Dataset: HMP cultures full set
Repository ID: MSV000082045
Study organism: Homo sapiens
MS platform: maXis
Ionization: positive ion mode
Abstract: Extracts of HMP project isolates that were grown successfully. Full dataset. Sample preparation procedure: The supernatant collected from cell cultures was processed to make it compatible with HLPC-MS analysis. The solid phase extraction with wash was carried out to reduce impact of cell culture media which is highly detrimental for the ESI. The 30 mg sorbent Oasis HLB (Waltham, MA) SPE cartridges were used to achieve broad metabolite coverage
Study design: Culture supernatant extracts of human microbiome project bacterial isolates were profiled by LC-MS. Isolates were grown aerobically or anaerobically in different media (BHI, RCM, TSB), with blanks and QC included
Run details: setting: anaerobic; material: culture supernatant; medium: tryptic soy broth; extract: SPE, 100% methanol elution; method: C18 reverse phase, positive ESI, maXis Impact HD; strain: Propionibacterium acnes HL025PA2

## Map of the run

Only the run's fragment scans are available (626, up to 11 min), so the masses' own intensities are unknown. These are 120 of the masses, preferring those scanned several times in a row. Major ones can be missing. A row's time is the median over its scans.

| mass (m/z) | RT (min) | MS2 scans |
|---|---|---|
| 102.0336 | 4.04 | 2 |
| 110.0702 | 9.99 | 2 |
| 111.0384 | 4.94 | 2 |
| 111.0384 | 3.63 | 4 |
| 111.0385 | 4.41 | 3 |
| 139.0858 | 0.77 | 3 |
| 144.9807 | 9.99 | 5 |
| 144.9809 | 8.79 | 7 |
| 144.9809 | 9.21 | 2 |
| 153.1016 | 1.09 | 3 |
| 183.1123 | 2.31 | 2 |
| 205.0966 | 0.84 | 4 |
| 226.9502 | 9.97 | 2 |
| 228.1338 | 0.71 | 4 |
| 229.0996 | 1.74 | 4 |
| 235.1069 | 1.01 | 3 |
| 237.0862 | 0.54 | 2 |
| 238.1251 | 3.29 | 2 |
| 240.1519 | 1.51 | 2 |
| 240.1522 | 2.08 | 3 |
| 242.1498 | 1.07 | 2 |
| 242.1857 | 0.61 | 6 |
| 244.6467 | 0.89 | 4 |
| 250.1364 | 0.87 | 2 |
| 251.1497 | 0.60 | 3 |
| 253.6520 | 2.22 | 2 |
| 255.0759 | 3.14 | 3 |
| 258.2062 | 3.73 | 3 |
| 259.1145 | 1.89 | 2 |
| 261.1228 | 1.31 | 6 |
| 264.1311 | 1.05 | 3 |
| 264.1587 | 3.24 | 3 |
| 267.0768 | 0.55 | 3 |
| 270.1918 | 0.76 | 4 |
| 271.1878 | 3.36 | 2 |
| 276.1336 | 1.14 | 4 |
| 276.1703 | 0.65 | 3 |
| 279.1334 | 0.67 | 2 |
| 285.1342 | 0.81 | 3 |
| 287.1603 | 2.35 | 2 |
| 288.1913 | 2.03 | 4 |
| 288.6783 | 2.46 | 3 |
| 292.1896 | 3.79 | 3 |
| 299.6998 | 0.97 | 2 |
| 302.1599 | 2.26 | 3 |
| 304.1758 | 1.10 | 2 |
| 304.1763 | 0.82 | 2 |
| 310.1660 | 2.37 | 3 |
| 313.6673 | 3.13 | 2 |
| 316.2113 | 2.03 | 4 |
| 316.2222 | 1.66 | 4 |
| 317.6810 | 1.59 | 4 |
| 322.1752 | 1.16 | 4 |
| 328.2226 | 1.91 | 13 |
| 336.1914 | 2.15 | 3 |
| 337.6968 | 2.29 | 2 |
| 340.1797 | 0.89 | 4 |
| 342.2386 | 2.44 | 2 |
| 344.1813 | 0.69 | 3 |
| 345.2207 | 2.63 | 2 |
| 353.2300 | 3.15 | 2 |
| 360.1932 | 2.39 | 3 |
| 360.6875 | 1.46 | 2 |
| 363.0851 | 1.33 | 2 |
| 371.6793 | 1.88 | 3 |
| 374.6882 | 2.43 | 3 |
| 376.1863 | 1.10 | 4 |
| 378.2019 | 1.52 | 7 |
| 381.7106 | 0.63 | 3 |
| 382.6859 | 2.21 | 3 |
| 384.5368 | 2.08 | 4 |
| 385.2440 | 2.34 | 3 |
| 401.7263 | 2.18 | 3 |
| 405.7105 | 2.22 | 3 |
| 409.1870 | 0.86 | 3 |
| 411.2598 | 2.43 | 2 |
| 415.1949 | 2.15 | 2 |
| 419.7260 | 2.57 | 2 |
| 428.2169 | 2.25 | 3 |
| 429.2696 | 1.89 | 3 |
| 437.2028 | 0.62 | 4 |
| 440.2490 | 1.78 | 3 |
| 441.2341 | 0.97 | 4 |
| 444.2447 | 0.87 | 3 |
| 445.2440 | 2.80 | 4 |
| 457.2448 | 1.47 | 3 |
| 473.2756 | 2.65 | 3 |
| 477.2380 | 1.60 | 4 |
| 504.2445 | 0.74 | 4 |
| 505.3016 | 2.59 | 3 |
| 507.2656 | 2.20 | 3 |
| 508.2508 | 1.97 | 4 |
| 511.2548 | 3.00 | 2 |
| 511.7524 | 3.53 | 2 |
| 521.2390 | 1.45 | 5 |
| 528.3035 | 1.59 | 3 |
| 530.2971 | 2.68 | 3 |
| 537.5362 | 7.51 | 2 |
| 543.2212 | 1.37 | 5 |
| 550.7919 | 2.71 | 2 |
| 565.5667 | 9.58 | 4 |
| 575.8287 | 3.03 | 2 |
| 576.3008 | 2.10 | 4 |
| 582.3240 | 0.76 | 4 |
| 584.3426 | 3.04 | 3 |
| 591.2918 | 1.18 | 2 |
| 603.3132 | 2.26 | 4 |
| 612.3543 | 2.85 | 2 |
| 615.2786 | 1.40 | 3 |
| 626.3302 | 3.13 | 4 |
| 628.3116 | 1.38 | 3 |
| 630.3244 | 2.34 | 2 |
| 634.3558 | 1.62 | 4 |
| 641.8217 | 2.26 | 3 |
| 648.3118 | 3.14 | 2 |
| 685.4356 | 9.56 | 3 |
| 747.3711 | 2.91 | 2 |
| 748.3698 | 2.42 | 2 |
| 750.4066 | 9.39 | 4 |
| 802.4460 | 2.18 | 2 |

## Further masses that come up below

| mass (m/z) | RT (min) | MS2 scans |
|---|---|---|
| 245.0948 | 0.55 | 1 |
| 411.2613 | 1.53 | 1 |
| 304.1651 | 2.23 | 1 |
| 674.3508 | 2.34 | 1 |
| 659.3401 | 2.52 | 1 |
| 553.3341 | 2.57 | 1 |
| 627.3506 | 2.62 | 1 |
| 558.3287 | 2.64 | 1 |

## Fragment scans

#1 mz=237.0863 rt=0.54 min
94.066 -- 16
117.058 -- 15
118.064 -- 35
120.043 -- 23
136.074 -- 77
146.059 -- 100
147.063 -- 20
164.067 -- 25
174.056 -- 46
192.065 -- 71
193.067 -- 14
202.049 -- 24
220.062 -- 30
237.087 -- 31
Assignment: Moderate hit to Formylkynurenine, NC(CC(=O)c1ccccc1NC=O)C(=O)O; C11H12N2O4 as [M+H]+. The formula is firmer than the structure.
Peak formulas, by exact mass: 94.066 = C6H8N+ | 118.064 = C8H8N+ | 136.074 = C8H10NO+ | 146.059 = C9H8NO+ | 192.065 = C10H10NO3+ | 202.049 = C11H8NO3+ | 237.087 = C11H13N2O4+ (precursor)

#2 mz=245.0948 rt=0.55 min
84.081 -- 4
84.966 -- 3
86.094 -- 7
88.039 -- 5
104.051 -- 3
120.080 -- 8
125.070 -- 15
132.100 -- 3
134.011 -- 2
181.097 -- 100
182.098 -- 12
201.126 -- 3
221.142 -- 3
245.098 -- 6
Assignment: Tentatively Cyclo(L-Pro-OMet), C[S+]([O-])CCC1NC(=O)C2CCCN2C1=O or a related isomer (C10H16N2O3S, [M+H]+). Likely class: Carboxylic acids and derivatives.
Peak formulas, by exact mass: 84.081 = C5H10N+ | 88.039 = C3H6NO2+ | 120.080 = C8H10N+ | 125.070 = C6H9N2O+ | 181.097 = C9H13N2O2+ | 245.098 = C10H17N2O3S+ (precursor)

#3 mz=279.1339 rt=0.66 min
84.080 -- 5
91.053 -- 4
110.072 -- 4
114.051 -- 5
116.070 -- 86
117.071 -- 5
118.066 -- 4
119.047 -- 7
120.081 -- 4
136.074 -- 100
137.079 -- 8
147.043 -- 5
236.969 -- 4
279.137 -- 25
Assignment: [M+H]+ of C14H18N2O4. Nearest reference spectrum tyrosyl-proline, C(c1ccc(O)cc1)C(N)C(=O)N1CCCC1C(=O)O; the fit is partial, so an isomer is as likely.
Peak formulas, by exact mass: 84.080 = C5H10N+ | 116.070 = C5H10NO2+ | 120.081 = C8H10N+ | 136.074 = C8H10NO+ | 147.043 = C9H7O2+

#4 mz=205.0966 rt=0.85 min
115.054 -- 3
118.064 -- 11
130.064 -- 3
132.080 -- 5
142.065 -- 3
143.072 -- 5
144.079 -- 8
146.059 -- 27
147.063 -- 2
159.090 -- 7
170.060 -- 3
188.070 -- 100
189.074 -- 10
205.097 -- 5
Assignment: Tryptophan, C11H12N2O2, [M+H]+, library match (level 2). SMILES NC(Cc1c[nH]c2ccccc12)C(=O)O The spectrum does not separate it from O=C(O)CNCc1c[nH]c2ccccc12.
Peak formulas, by exact mass: 115.054 = C9H7+ | 118.064 = C8H8N+ | 130.064 = C9H8N+ | 132.080 = C9H10N+ | 142.065 = C10H8N+ | 144.079 = C10H10N+ | 146.059 = C9H8NO+ | 159.090 = C10H11N2+ | 170.060 = C11H8NO+ | 188.070 = C11H10NO2+ | 205.097 = C11H13N2O2+ (precursor)

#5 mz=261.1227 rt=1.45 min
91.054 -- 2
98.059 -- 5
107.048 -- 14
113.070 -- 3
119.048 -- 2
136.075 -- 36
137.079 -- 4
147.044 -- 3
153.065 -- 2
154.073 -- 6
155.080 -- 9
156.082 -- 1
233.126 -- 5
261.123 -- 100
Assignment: Level 3: C14H16N2O3 | [M+H]+ | cyclo(tyrosyl-prolyl) or isomer | O=C1C(Cc2ccc(O)cc2)N=C(O)C2CCCN12. Belongs to Organic acids and derivatives / Carboxylic acids and derivatives.
Peak formulas, by exact mass: 91.054 = C7H7+ | 98.059 = C5H8NO+ | 107.048 = C7H7O+ | 113.070 = C5H9N2O+ | 119.048 = C8H7O+ | 136.075 = C8H10NO+ | 147.044 = C9H7O2+ | 153.065 = C7H9N2O2+ | 154.073 = C7H10N2O2+• | 155.080 = C7H11N2O2+ | 233.126 = C13H17N2O2+ | 261.123 = C14H17N2O3+ (precursor)

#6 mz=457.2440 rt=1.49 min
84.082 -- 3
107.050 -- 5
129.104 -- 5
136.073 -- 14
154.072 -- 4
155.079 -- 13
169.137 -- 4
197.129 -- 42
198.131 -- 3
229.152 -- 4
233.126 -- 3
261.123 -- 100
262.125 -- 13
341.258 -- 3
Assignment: Tentatively Mabetailiamide, CC(C)C1NC(=O)C2CCCN2C(=O)C(Cc2ccc(O)cc2)NC(=O)C2CCCN2C1=O or a related isomer (C24H32N4O5, [M+H]+). Likely class: Carboxylic acids and derivatives.
Peak formulas, by exact mass: 107.050 = C7H7O+ | 154.072 = C4H12NO5+ | 197.129 = C10H17N2O2+ | 261.123 = C14H17N2O3+

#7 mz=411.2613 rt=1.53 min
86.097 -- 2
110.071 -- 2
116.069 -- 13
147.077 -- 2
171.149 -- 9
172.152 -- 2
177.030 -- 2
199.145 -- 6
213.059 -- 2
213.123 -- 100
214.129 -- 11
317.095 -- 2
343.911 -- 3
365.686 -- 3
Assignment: Likely CC(C)C(N)C(=O)NC(C(=O)N1CCCC1C(=O)N1CCCC1C(=O)O)C(C)C or a close isomer (C20H34N4O5, [M+H]+). Likely class: Polypeptides.
Peak formulas, by exact mass: 171.149 = C9H19N2O+ | 213.123 = C10H17N2O3+

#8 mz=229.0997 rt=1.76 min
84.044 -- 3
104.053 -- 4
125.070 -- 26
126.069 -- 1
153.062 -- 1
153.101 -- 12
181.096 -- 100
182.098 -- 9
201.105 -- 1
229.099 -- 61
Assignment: Tentatively cyclo(methionylpropyl), CSCCC1NC(=O)C2CCCN2C1=O or a related isomer (C10H16N2O2S, [M+H]+).
Peak formulas, by exact mass: 125.070 = C6H9N2O+ | 153.101 = C8H13N2O+ | 181.096 = C9H13N2O2+ | 229.099 = C10H17N2O2S+ (precursor)

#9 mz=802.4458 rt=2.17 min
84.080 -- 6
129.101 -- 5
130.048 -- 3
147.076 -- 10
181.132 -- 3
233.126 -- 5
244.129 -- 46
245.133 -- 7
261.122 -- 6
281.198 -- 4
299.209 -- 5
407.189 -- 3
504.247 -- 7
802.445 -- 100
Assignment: Tentatively CC(NC(=O)C(N)CCCCN)C(=O)NC(C(=O)N1CCCC1C(=O)NC(Cc1ccc(O)cc1)C(=O)N1CCCC1C(=O)NC(CCC(N)=O)C(=O)O)C(C)C or a related isomer (C38H59N9O10, [M+H]+). Likely class: Carboxylic acids and derivatives.
Peak formulas, by exact mass: 84.080 = C5H10N+ | 129.101 = C6H13N2O+ | 147.076 = C5H11N2O3+ | 261.122 = C14H17N2O3+ | 802.445 = C38H60N9O10+ (precursor)

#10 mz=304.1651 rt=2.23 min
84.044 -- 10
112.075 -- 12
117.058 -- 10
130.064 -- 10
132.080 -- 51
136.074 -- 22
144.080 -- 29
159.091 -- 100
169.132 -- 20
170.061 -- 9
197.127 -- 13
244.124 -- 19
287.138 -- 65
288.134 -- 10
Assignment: Likely tryptophylvaline, CC(C)C(NC(=O)C(N)Cc1c[nH]c2ccccc12)C(=O)O or a close isomer (C16H21N3O3, [M+H]+). Likely class: Carboxylic acids and derivatives.
Peak formulas, by exact mass: 84.044 = C4H6NO+ | 112.075 = C6H10NO+ | 117.058 = C8H7N+• | 130.064 = C9H8N+ | 132.080 = C9H10N+ | 136.074 = C8H10NO+ | 144.080 = C10H10N+ | 159.091 = C10H11N2+ | 169.132 = C9H17N2O+ | 170.061 = C11H8NO+ | 197.127 = C10H17N2O2+ | 287.138 = C16H19N2O3+ | 288.134 = C15H18N3O3+

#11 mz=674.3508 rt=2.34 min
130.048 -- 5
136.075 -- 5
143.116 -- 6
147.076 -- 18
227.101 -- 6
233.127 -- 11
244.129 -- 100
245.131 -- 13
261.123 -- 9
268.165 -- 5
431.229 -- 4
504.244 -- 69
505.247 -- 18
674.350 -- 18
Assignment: Tentatively CC(N)C(=O)NC(C(=O)N1CCCC1C(=O)NC(Cc1ccc(O)cc1)C(=O)N1CCCC1C(=O)NC(CCC(N)=O)C(=O)O)C(C)C or a related isomer (C32H47N7O9, [M+H]+).
Peak formulas, by exact mass: 136.075 = C8H10NO+ | 143.116 = C7H15N2O+ | 147.076 = C5H11N2O3+ | 233.127 = C13H17N2O2+ | 261.123 = C14H17N2O3+ | 268.165 = C13H22N3O3+ | 674.350 = C32H48N7O9+ (precursor)

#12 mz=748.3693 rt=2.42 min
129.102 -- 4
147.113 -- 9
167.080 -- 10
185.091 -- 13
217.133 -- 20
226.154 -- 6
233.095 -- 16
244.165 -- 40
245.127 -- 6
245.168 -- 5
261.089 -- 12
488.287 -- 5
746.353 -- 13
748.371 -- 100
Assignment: Likely CSCCC(NC(=O)C(N)CCC(=O)O)C(=O)N1CCCC1C(=O)NC(Cc1ccccc1)C(=O)N1CCCC1C(=O)NC(CCCCN)C(=O)O or a close isomer (C35H53N7O9S, [M+H]+).
Peak formulas, by exact mass: 129.102 = C6H13N2O+ | 147.113 = C6H15N2O2+ | 185.091 = C8H13N2O3+ | 217.133 = C13H17N2O+ | 226.154 = C11H20N3O2+ | 244.165 = C11H22N3O3+ | 245.127 = C14H17N2O2+ | 748.371 = C35H54N7O9S+ (precursor)

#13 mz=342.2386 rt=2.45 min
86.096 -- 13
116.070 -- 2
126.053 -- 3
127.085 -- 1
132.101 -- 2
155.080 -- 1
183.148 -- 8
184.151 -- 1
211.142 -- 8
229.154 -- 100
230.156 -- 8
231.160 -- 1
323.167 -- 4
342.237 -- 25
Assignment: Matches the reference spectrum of diprotin A. Formula C17H31N3O4, ion [M+H]+, structure CCC(C)C(N)C(=O)N1CCCC1C(=O)NC(C(=O)O)C(C)CC. Regioisomers cannot be ruled out by MS2.
Peak formulas, by exact mass: 86.096 = C5H12N+ | 132.101 = C6H14NO2+ | 183.148 = C10H19N2O+ | 211.142 = C11H19N2O2+ | 229.154 = C11H21N2O3+ | 342.237 = C17H32N3O4+ (precursor)

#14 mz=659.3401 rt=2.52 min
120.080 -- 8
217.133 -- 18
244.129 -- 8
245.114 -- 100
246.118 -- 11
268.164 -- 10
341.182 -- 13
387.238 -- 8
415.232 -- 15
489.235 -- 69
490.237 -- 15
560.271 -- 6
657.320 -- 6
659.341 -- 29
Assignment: Likely CC(NC(=O)C(N)C(C)C)C(=O)N1CCCC1C(=O)NC(Cc1ccccc1)C(=O)N1CCCC1C(=O)NC(CCC(=O)O)C(=O)O or a close isomer (C32H46N6O9, [M+H]+).
Peak formulas, by exact mass: 120.080 = C8H10N+ | 217.133 = C13H17N2O+ | 244.129 = C10H18N3O4+ | 268.164 = C13H22N3O3+ | 560.271 = C27H38N5O8+ | 659.341 = C32H47N6O9+ (precursor)

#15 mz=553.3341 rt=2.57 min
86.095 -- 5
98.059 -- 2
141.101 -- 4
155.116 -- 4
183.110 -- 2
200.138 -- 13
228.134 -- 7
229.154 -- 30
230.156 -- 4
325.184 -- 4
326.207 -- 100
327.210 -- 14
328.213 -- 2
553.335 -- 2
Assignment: Tentatively CCC(C)C(NC(=O)C(N)CC(N)=O)C(=O)N1CCCC1C(=O)N1CCCC1C(=O)NC(CC(C)C)C(=O)O or a related isomer (C26H44N6O7, [M+H]+). Likely class: Polypeptides.
Peak formulas, by exact mass: 86.095 = C5H12N+ | 200.138 = C9H18N3O2+ | 228.134 = C10H18N3O3+ | 229.154 = C11H21N2O3+ | 326.207 = C16H28N3O4+ | 553.335 = C26H45N6O7+ (precursor)

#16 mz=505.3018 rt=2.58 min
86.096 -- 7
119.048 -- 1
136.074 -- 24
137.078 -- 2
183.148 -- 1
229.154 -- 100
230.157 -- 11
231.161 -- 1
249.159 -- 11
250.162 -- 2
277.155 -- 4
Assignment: Tentatively CCC(C)C(NC(=O)C1CCCN1C(=O)C(NC(=O)C(N)Cc1ccc(O)cc1)C(C)CC)C(=O)O or a related isomer (C26H40N4O6, [M+H]+). Likely class: Polypeptides.
Peak formulas, by exact mass: 86.096 = C5H12N+ | 136.074 = C8H10NO+ | 229.154 = C11H21N2O3+ | 249.159 = C14H21N2O2+ | 277.155 = C15H21N2O3+
Candidates for C26H40N4O6 [M+H]+, with the chance of each: CCC(C)C(NC(=O)C1CCCN1C(=O)C(NC(=O)C(N)Cc1ccc(O)cc1)C(C)CC)C(=O)O 38% | CCC(C)C(NC(=O)C1CCCN1C(=O)C(CC(C)C)NC(=O)C(N)Cc1ccc(O)cc1)C(=O)O (in silico) 3% | CCC(C)C(NC(=O)C(N)Cc1ccc(O)cc1)C(=O)N1CCCC1C(=O)NC(CC(C)C)C(=O)O (in silico) 3% | none of these 56%

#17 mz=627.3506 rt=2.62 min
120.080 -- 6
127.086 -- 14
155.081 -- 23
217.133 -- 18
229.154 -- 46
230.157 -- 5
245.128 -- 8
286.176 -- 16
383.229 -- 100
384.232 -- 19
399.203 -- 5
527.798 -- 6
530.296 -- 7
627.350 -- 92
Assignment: Likely Isoleucine, L-prolyl-phenylalanyl-prolylglycyl-prolyl-, CCC(C)C(NC(=O)C1CCCN1C(=O)CNC(=O)C1CCCN1C(=O)C(Cc1ccccc1)NC(=O)C1CCCN1)C(=O)O or a close isomer (C32H46N6O7, [M+H]+). Likely class: Polypeptides.
Peak formulas, by exact mass: 120.080 = C8H10N+ | 127.086 = C6H11N2O+ | 155.081 = C7H11N2O2+ | 217.133 = C13H17N2O+ | 229.154 = C11H21N2O3+ | 245.128 = C14H17N2O2+ | 286.176 = C13H24N3O4+ | 399.203 = C21H27N4O4+ | 530.296 = C27H40N5O6+ | 627.350 = C32H47N6O7+ (precursor)

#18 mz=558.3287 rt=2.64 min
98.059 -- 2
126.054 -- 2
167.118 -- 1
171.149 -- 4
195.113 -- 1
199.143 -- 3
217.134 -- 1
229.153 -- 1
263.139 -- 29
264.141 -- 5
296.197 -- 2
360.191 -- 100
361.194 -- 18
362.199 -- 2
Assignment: Likely CC(C)C(N)C(=O)NC(C(=O)N1CCCC1C(=O)N1CCCC1C(=O)NC(Cc1ccccc1)C(=O)O)C(C)C or a close isomer (C29H43N5O6, [M+H]+). Likely class: Polypeptides.
Peak formulas, by exact mass: 171.149 = C9H19N2O+ | 263.139 = C14H19N2O3+ | 360.191 = C19H26N3O4+

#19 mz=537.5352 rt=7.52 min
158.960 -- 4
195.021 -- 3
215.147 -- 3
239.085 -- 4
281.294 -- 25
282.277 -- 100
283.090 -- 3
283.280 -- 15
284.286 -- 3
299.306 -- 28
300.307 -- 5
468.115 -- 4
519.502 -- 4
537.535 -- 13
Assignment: Tentatively N-[2-(hexadecanoylamino)ethyl]hexadecanamide, CCCCCCCCCCCCCCCC(=O)NCCNC(=O)CCCCCCCCCCCCCCC or a related isomer (C34H68N2O2, [M+H]+). Likely class: Fatty Acyls. A better scan would help confirm this.
Peak formulas, by exact mass: 281.294 = C18H37N2+ | 282.277 = C18H36NO+ | 299.306 = C18H39N2O+ | 537.535 = C34H69N2O2+ (precursor)

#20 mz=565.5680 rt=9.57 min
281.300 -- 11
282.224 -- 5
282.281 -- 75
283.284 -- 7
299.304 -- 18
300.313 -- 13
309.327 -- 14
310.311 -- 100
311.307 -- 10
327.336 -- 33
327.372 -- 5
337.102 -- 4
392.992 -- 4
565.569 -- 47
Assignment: Likely N-[2-(hexadecanoylamino)ethyl]octadecanamide, CCCCCCCCCCCCCCCCCC(=O)NCCNC(=O)CCCCCCCCCCCCCCC or a close isomer (C36H72N2O2, [M+H]+). Likely class: Fatty Acyls. A better scan would help confirm this.
Peak formulas, by exact mass: 299.304 = C18H39N2O+ | 309.327 = C20H41N2+ | 310.311 = C20H40NO+ | 327.336 = C20H43N2O+ | 327.372 = C21H47N2+ | 565.569 = C36H73N2O2+ (precursor)

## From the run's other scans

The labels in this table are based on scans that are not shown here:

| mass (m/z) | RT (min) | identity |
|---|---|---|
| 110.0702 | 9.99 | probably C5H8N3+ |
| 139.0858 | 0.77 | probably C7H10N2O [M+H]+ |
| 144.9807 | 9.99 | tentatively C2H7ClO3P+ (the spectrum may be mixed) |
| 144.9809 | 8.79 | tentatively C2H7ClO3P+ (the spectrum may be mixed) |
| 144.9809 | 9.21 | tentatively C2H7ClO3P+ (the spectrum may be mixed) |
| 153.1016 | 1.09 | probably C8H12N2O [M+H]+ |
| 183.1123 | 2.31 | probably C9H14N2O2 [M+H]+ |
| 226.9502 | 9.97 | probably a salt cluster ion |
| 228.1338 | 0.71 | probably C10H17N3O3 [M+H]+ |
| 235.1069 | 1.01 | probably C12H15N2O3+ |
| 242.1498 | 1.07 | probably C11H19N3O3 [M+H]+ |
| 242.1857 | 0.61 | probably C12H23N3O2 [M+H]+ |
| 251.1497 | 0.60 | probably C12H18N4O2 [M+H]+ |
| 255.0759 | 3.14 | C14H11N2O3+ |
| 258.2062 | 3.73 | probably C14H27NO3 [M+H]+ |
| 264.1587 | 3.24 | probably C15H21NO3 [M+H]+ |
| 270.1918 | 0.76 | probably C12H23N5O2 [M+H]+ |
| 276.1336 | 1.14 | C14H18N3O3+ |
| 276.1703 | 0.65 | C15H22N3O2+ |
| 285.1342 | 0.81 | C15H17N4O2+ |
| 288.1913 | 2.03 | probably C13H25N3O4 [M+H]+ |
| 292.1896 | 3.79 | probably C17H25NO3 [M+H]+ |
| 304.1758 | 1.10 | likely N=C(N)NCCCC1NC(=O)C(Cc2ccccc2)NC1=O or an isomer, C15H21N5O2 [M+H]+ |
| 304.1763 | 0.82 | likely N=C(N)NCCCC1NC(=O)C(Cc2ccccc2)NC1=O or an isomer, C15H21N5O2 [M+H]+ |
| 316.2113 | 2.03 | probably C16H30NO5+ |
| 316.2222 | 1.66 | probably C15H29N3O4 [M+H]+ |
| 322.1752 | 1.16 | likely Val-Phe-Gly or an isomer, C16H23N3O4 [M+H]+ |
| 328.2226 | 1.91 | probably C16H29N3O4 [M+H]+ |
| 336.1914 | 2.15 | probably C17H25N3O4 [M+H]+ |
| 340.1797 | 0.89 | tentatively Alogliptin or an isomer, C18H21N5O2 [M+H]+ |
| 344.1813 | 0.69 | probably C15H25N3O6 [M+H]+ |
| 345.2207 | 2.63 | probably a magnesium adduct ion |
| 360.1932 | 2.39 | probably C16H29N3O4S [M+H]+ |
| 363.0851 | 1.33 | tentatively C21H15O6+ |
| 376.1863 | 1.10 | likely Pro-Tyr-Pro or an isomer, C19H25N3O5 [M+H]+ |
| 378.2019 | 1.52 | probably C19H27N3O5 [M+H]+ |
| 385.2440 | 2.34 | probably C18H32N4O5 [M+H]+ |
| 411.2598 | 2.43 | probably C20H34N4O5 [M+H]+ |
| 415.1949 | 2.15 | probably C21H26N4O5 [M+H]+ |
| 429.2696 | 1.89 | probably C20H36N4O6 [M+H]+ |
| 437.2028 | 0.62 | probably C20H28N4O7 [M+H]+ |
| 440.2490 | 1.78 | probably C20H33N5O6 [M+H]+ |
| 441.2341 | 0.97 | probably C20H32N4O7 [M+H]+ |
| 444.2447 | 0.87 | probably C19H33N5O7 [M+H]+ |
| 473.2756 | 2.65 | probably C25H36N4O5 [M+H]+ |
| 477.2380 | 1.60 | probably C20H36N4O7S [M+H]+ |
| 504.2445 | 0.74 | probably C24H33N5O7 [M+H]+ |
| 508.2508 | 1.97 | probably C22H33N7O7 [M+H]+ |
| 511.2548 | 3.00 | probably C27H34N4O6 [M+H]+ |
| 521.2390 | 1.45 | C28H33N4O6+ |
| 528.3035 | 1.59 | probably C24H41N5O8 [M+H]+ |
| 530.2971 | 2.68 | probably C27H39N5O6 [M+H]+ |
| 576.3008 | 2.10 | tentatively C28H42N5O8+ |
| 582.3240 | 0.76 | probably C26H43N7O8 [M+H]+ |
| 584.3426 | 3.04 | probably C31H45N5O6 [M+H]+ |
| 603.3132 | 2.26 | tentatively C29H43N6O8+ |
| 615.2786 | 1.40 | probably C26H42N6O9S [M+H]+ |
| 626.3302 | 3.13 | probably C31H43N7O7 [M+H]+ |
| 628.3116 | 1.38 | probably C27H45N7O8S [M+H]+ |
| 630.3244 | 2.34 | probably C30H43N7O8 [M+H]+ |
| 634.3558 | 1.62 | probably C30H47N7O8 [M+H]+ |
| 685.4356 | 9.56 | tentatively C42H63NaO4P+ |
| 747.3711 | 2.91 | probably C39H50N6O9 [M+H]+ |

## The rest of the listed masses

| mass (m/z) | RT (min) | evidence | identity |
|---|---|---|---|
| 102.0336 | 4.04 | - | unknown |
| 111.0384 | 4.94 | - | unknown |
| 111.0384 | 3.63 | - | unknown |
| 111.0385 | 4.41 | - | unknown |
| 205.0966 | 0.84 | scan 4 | putatively Tryptophan or an isomer, C11H12N2O2 [M+H]+ |
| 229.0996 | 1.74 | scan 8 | tentatively cyclo(methionylpropyl) or an isomer, C10H16N2O2S [M+H]+ |
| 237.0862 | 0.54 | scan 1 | tentatively Formylkynurenine or an isomer, C11H12N2O4 [M+H]+ |
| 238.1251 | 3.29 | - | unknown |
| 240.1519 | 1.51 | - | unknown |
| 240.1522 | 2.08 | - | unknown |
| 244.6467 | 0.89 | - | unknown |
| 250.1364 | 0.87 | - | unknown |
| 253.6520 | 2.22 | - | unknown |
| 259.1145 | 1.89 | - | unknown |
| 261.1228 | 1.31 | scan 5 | tentatively cyclo(tyrosyl-prolyl) or an isomer, C14H16N2O3 [M+H]+ |
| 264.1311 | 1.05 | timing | probably [M+Na]+ of the molecule that gives 242.1498 (C11H19N3O3) |
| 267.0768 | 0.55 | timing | probably [M+Na]+ of the molecule that gives 245.0948 (tentatively Cyclo(L-Pro-OMet) or an isomer) |
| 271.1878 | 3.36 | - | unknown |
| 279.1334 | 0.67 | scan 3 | tentatively tyrosyl-proline or an isomer, C14H18N2O4 [M+H]+ |
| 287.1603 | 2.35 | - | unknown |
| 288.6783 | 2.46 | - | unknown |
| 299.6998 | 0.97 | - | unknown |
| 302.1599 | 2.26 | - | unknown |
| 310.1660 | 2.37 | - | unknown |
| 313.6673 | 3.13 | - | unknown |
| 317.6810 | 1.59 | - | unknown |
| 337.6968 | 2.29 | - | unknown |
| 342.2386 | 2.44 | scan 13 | putatively diprotin A or an isomer, C17H31N3O4 [M+H]+ |
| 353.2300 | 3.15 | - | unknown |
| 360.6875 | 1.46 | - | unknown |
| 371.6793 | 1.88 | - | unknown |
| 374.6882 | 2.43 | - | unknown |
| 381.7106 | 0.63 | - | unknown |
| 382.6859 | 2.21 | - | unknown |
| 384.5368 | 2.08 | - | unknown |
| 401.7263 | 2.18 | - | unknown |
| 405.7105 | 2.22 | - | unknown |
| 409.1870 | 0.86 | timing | probably [2M+H]+ of the molecule that gives 205.0966 (putatively Tryptophan or an isomer) |
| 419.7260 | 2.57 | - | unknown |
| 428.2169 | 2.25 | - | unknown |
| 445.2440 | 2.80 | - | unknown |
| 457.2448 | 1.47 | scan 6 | tentatively Mabetailiamide or an isomer, C24H32N4O5 [M+H]+ |
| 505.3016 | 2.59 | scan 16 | tentatively CCC(C)C(NC(=O)C1CCCN1C(=O)C(NC(=O)C(N)Cc1ccc(O)cc1)C(C)CC)C(=O)O or an isomer, C26H40N4O6 [M+H]+ |
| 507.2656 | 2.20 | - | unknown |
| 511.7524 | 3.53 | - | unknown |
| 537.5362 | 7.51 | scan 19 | tentatively N-[2-(hexadecanoylamino)ethyl]hexadecanamide or an isomer, C34H68N2O2 [M+H]+, usually a lab contaminant |
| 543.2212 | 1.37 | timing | probably [2M+Na]+ of the molecule that gives 261.1228 (tentatively cyclo(tyrosyl-prolyl) or an isomer) |
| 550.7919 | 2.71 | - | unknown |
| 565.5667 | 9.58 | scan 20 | likely N-[2-(hexadecanoylamino)ethyl]octadecanamide or an isomer, C36H72N2O2 [M+H]+, usually a lab contaminant |
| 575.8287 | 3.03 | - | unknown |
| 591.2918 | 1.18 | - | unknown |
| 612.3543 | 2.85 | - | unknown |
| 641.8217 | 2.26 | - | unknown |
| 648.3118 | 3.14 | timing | probably [M+Na]+ of the molecule that gives 626.3302 (C31H43N7O7) |
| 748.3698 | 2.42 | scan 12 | likely CSCCC(NC(=O)C(N)CCC(=O)O)C(=O)N1CCCC1C(=O)NC(Cc1ccccc1)C(=O)N1CCCC1C(=O)NC(CCCCN)C(=O)O or an isomer, C35H53N7O9S [M+H]+ |
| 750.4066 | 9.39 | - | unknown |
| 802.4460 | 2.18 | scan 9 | tentatively CC(NC(=O)C(N)CCCCN)C(=O)NC(C(=O)N1CCCC1C(=O)NC(Cc1ccc(O)cc1)C(=O)N1CCCC1C(=O)NC(CCC(N)=O)C(=O)O)C(C)C or an isomer, C38H59N9O10 [M+H]+ |
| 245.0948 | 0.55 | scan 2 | tentatively Cyclo(L-Pro-OMet) or an isomer, C10H16N2O3S [M+H]+ |
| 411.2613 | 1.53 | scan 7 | likely CC(C)C(N)C(=O)NC(C(=O)N1CCCC1C(=O)N1CCCC1C(=O)O)C(C)C or an isomer, C20H34N4O5 [M+H]+ |
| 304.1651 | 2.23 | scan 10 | likely tryptophylvaline or an isomer, C16H21N3O3 [M+H]+ |
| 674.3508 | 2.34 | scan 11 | tentatively CC(N)C(=O)NC(C(=O)N1CCCC1C(=O)NC(Cc1ccc(O)cc1)C(=O)N1CCCC1C(=O)NC(CCC(N)=O)C(=O)O)C(C)C or an isomer, C32H47N7O9 [M+H]+ |
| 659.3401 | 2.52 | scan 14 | likely CC(NC(=O)C(N)C(C)C)C(=O)N1CCCC1C(=O)NC(Cc1ccccc1)C(=O)N1CCCC1C(=O)NC(CCC(=O)O)C(=O)O or an isomer, C32H46N6O9 [M+H]+ |
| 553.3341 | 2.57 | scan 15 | tentatively CCC(C)C(NC(=O)C(N)CC(N)=O)C(=O)N1CCCC1C(=O)N1CCCC1C(=O)NC(CC(C)C)C(=O)O or an isomer, C26H44N6O7 [M+H]+ |
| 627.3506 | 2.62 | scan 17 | likely Isoleucine, L-prolyl-phenylalanyl-prolylglycyl-prolyl- or an isomer, C32H46N6O7 [M+H]+ |
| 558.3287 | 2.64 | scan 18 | likely CC(C)C(N)C(=O)NC(C(=O)N1CCCC1C(=O)N1CCCC1C(=O)NC(Cc1ccccc1)C(=O)O)C(C)C or an isomer, C29H43N5O6 [M+H]+ |

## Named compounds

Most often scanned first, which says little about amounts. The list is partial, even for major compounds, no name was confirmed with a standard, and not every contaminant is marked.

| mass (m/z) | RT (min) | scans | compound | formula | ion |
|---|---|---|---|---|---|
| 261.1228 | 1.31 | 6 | tentatively cyclo(tyrosyl-prolyl) or an isomer | C14H16N2O3 | [M+H]+ |
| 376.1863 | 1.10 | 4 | likely Pro-Tyr-Pro or an isomer | C19H25N3O5 | [M+H]+ |
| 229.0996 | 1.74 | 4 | tentatively cyclo(methionylpropyl) or an isomer | C10H16N2O2S | [M+H]+ |
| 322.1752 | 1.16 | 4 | likely Val-Phe-Gly or an isomer | C16H23N3O4 | [M+H]+ |
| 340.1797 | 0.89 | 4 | tentatively Alogliptin or an isomer | C18H21N5O2 | [M+H]+ |
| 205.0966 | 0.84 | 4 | putatively Tryptophan or an isomer | C11H12N2O2 | [M+H]+ |
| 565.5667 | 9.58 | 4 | likely N-[2-(hexadecanoylamino)ethyl]octadecanamide or an isomer, usually a lab contaminant | C36H72N2O2 | [M+H]+ |
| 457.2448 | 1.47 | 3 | tentatively Mabetailiamide or an isomer | C24H32N4O5 | [M+H]+ |
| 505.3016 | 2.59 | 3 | tentatively CCC(C)C(NC(=O)C1CCCN1C(=O)C(NC(=O)C(N)Cc1ccc(O)cc1)C(C)CC)C(=O)O or an isomer | C26H40N4O6 | [M+H]+ |
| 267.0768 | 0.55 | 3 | tentatively Cyclo(L-Pro-OMet) or an isomer | C10H16N2O3S | probably [M+Na]+ |
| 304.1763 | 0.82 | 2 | likely N=C(N)NCCCC1NC(=O)C(Cc2ccccc2)NC1=O or an isomer | C15H21N5O2 | [M+H]+ |
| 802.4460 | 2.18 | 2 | tentatively CC(NC(=O)C(N)CCCCN)C(=O)NC(C(=O)N1CCCC1C(=O)NC(Cc1ccc(O)cc1)C(=O)N1CCCC1C(=O)NC(CCC(N)=O)C(=O)O)C(C)C or an isomer | C38H59N9O10 | [M+H]+ |
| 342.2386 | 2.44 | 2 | putatively diprotin A or an isomer | C17H31N3O4 | [M+H]+ |
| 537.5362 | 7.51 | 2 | tentatively N-[2-(hexadecanoylamino)ethyl]hexadecanamide or an isomer, usually a lab contaminant | C34H68N2O2 | [M+H]+ |
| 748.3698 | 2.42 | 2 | likely CSCCC(NC(=O)C(N)CCC(=O)O)C(=O)N1CCCC1C(=O)NC(Cc1ccccc1)C(=O)N1CCCC1C(=O)NC(CCCCN)C(=O)O or an isomer | C35H53N7O9S | [M+H]+ |
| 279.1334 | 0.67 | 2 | tentatively tyrosyl-proline or an isomer | C14H18N2O4 | [M+H]+ |
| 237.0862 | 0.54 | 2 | tentatively Formylkynurenine or an isomer | C11H12N2O4 | [M+H]+ |
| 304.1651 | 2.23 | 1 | likely tryptophylvaline or an isomer | C16H21N3O3 | [M+H]+ |
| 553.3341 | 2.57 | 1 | tentatively CCC(C)C(NC(=O)C(N)CC(N)=O)C(=O)N1CCCC1C(=O)N1CCCC1C(=O)NC(CC(C)C)C(=O)O or an isomer | C26H44N6O7 | [M+H]+ |
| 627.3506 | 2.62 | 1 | likely Isoleucine, L-prolyl-phenylalanyl-prolylglycyl-prolyl- or an isomer | C32H46N6O7 | [M+H]+ |
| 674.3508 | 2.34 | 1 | tentatively CC(N)C(=O)NC(C(=O)N1CCCC1C(=O)NC(Cc1ccc(O)cc1)C(=O)N1CCCC1C(=O)NC(CCC(N)=O)C(=O)O)C(C)C or an isomer | C32H47N7O9 | [M+H]+ |
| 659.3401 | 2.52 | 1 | likely CC(NC(=O)C(N)C(C)C)C(=O)N1CCCC1C(=O)NC(Cc1ccccc1)C(=O)N1CCCC1C(=O)NC(CCC(=O)O)C(=O)O or an isomer | C32H46N6O9 | [M+H]+ |
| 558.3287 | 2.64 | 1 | likely CC(C)C(N)C(=O)NC(C(=O)N1CCCC1C(=O)N1CCCC1C(=O)NC(Cc1ccccc1)C(=O)O)C(C)C or an isomer | C29H43N5O6 | [M+H]+ |
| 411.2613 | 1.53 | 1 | likely CC(C)C(N)C(=O)NC(C(=O)N1CCCC1C(=O)N1CCCC1C(=O)O)C(C)C or an isomer | C20H34N4O5 | [M+H]+ |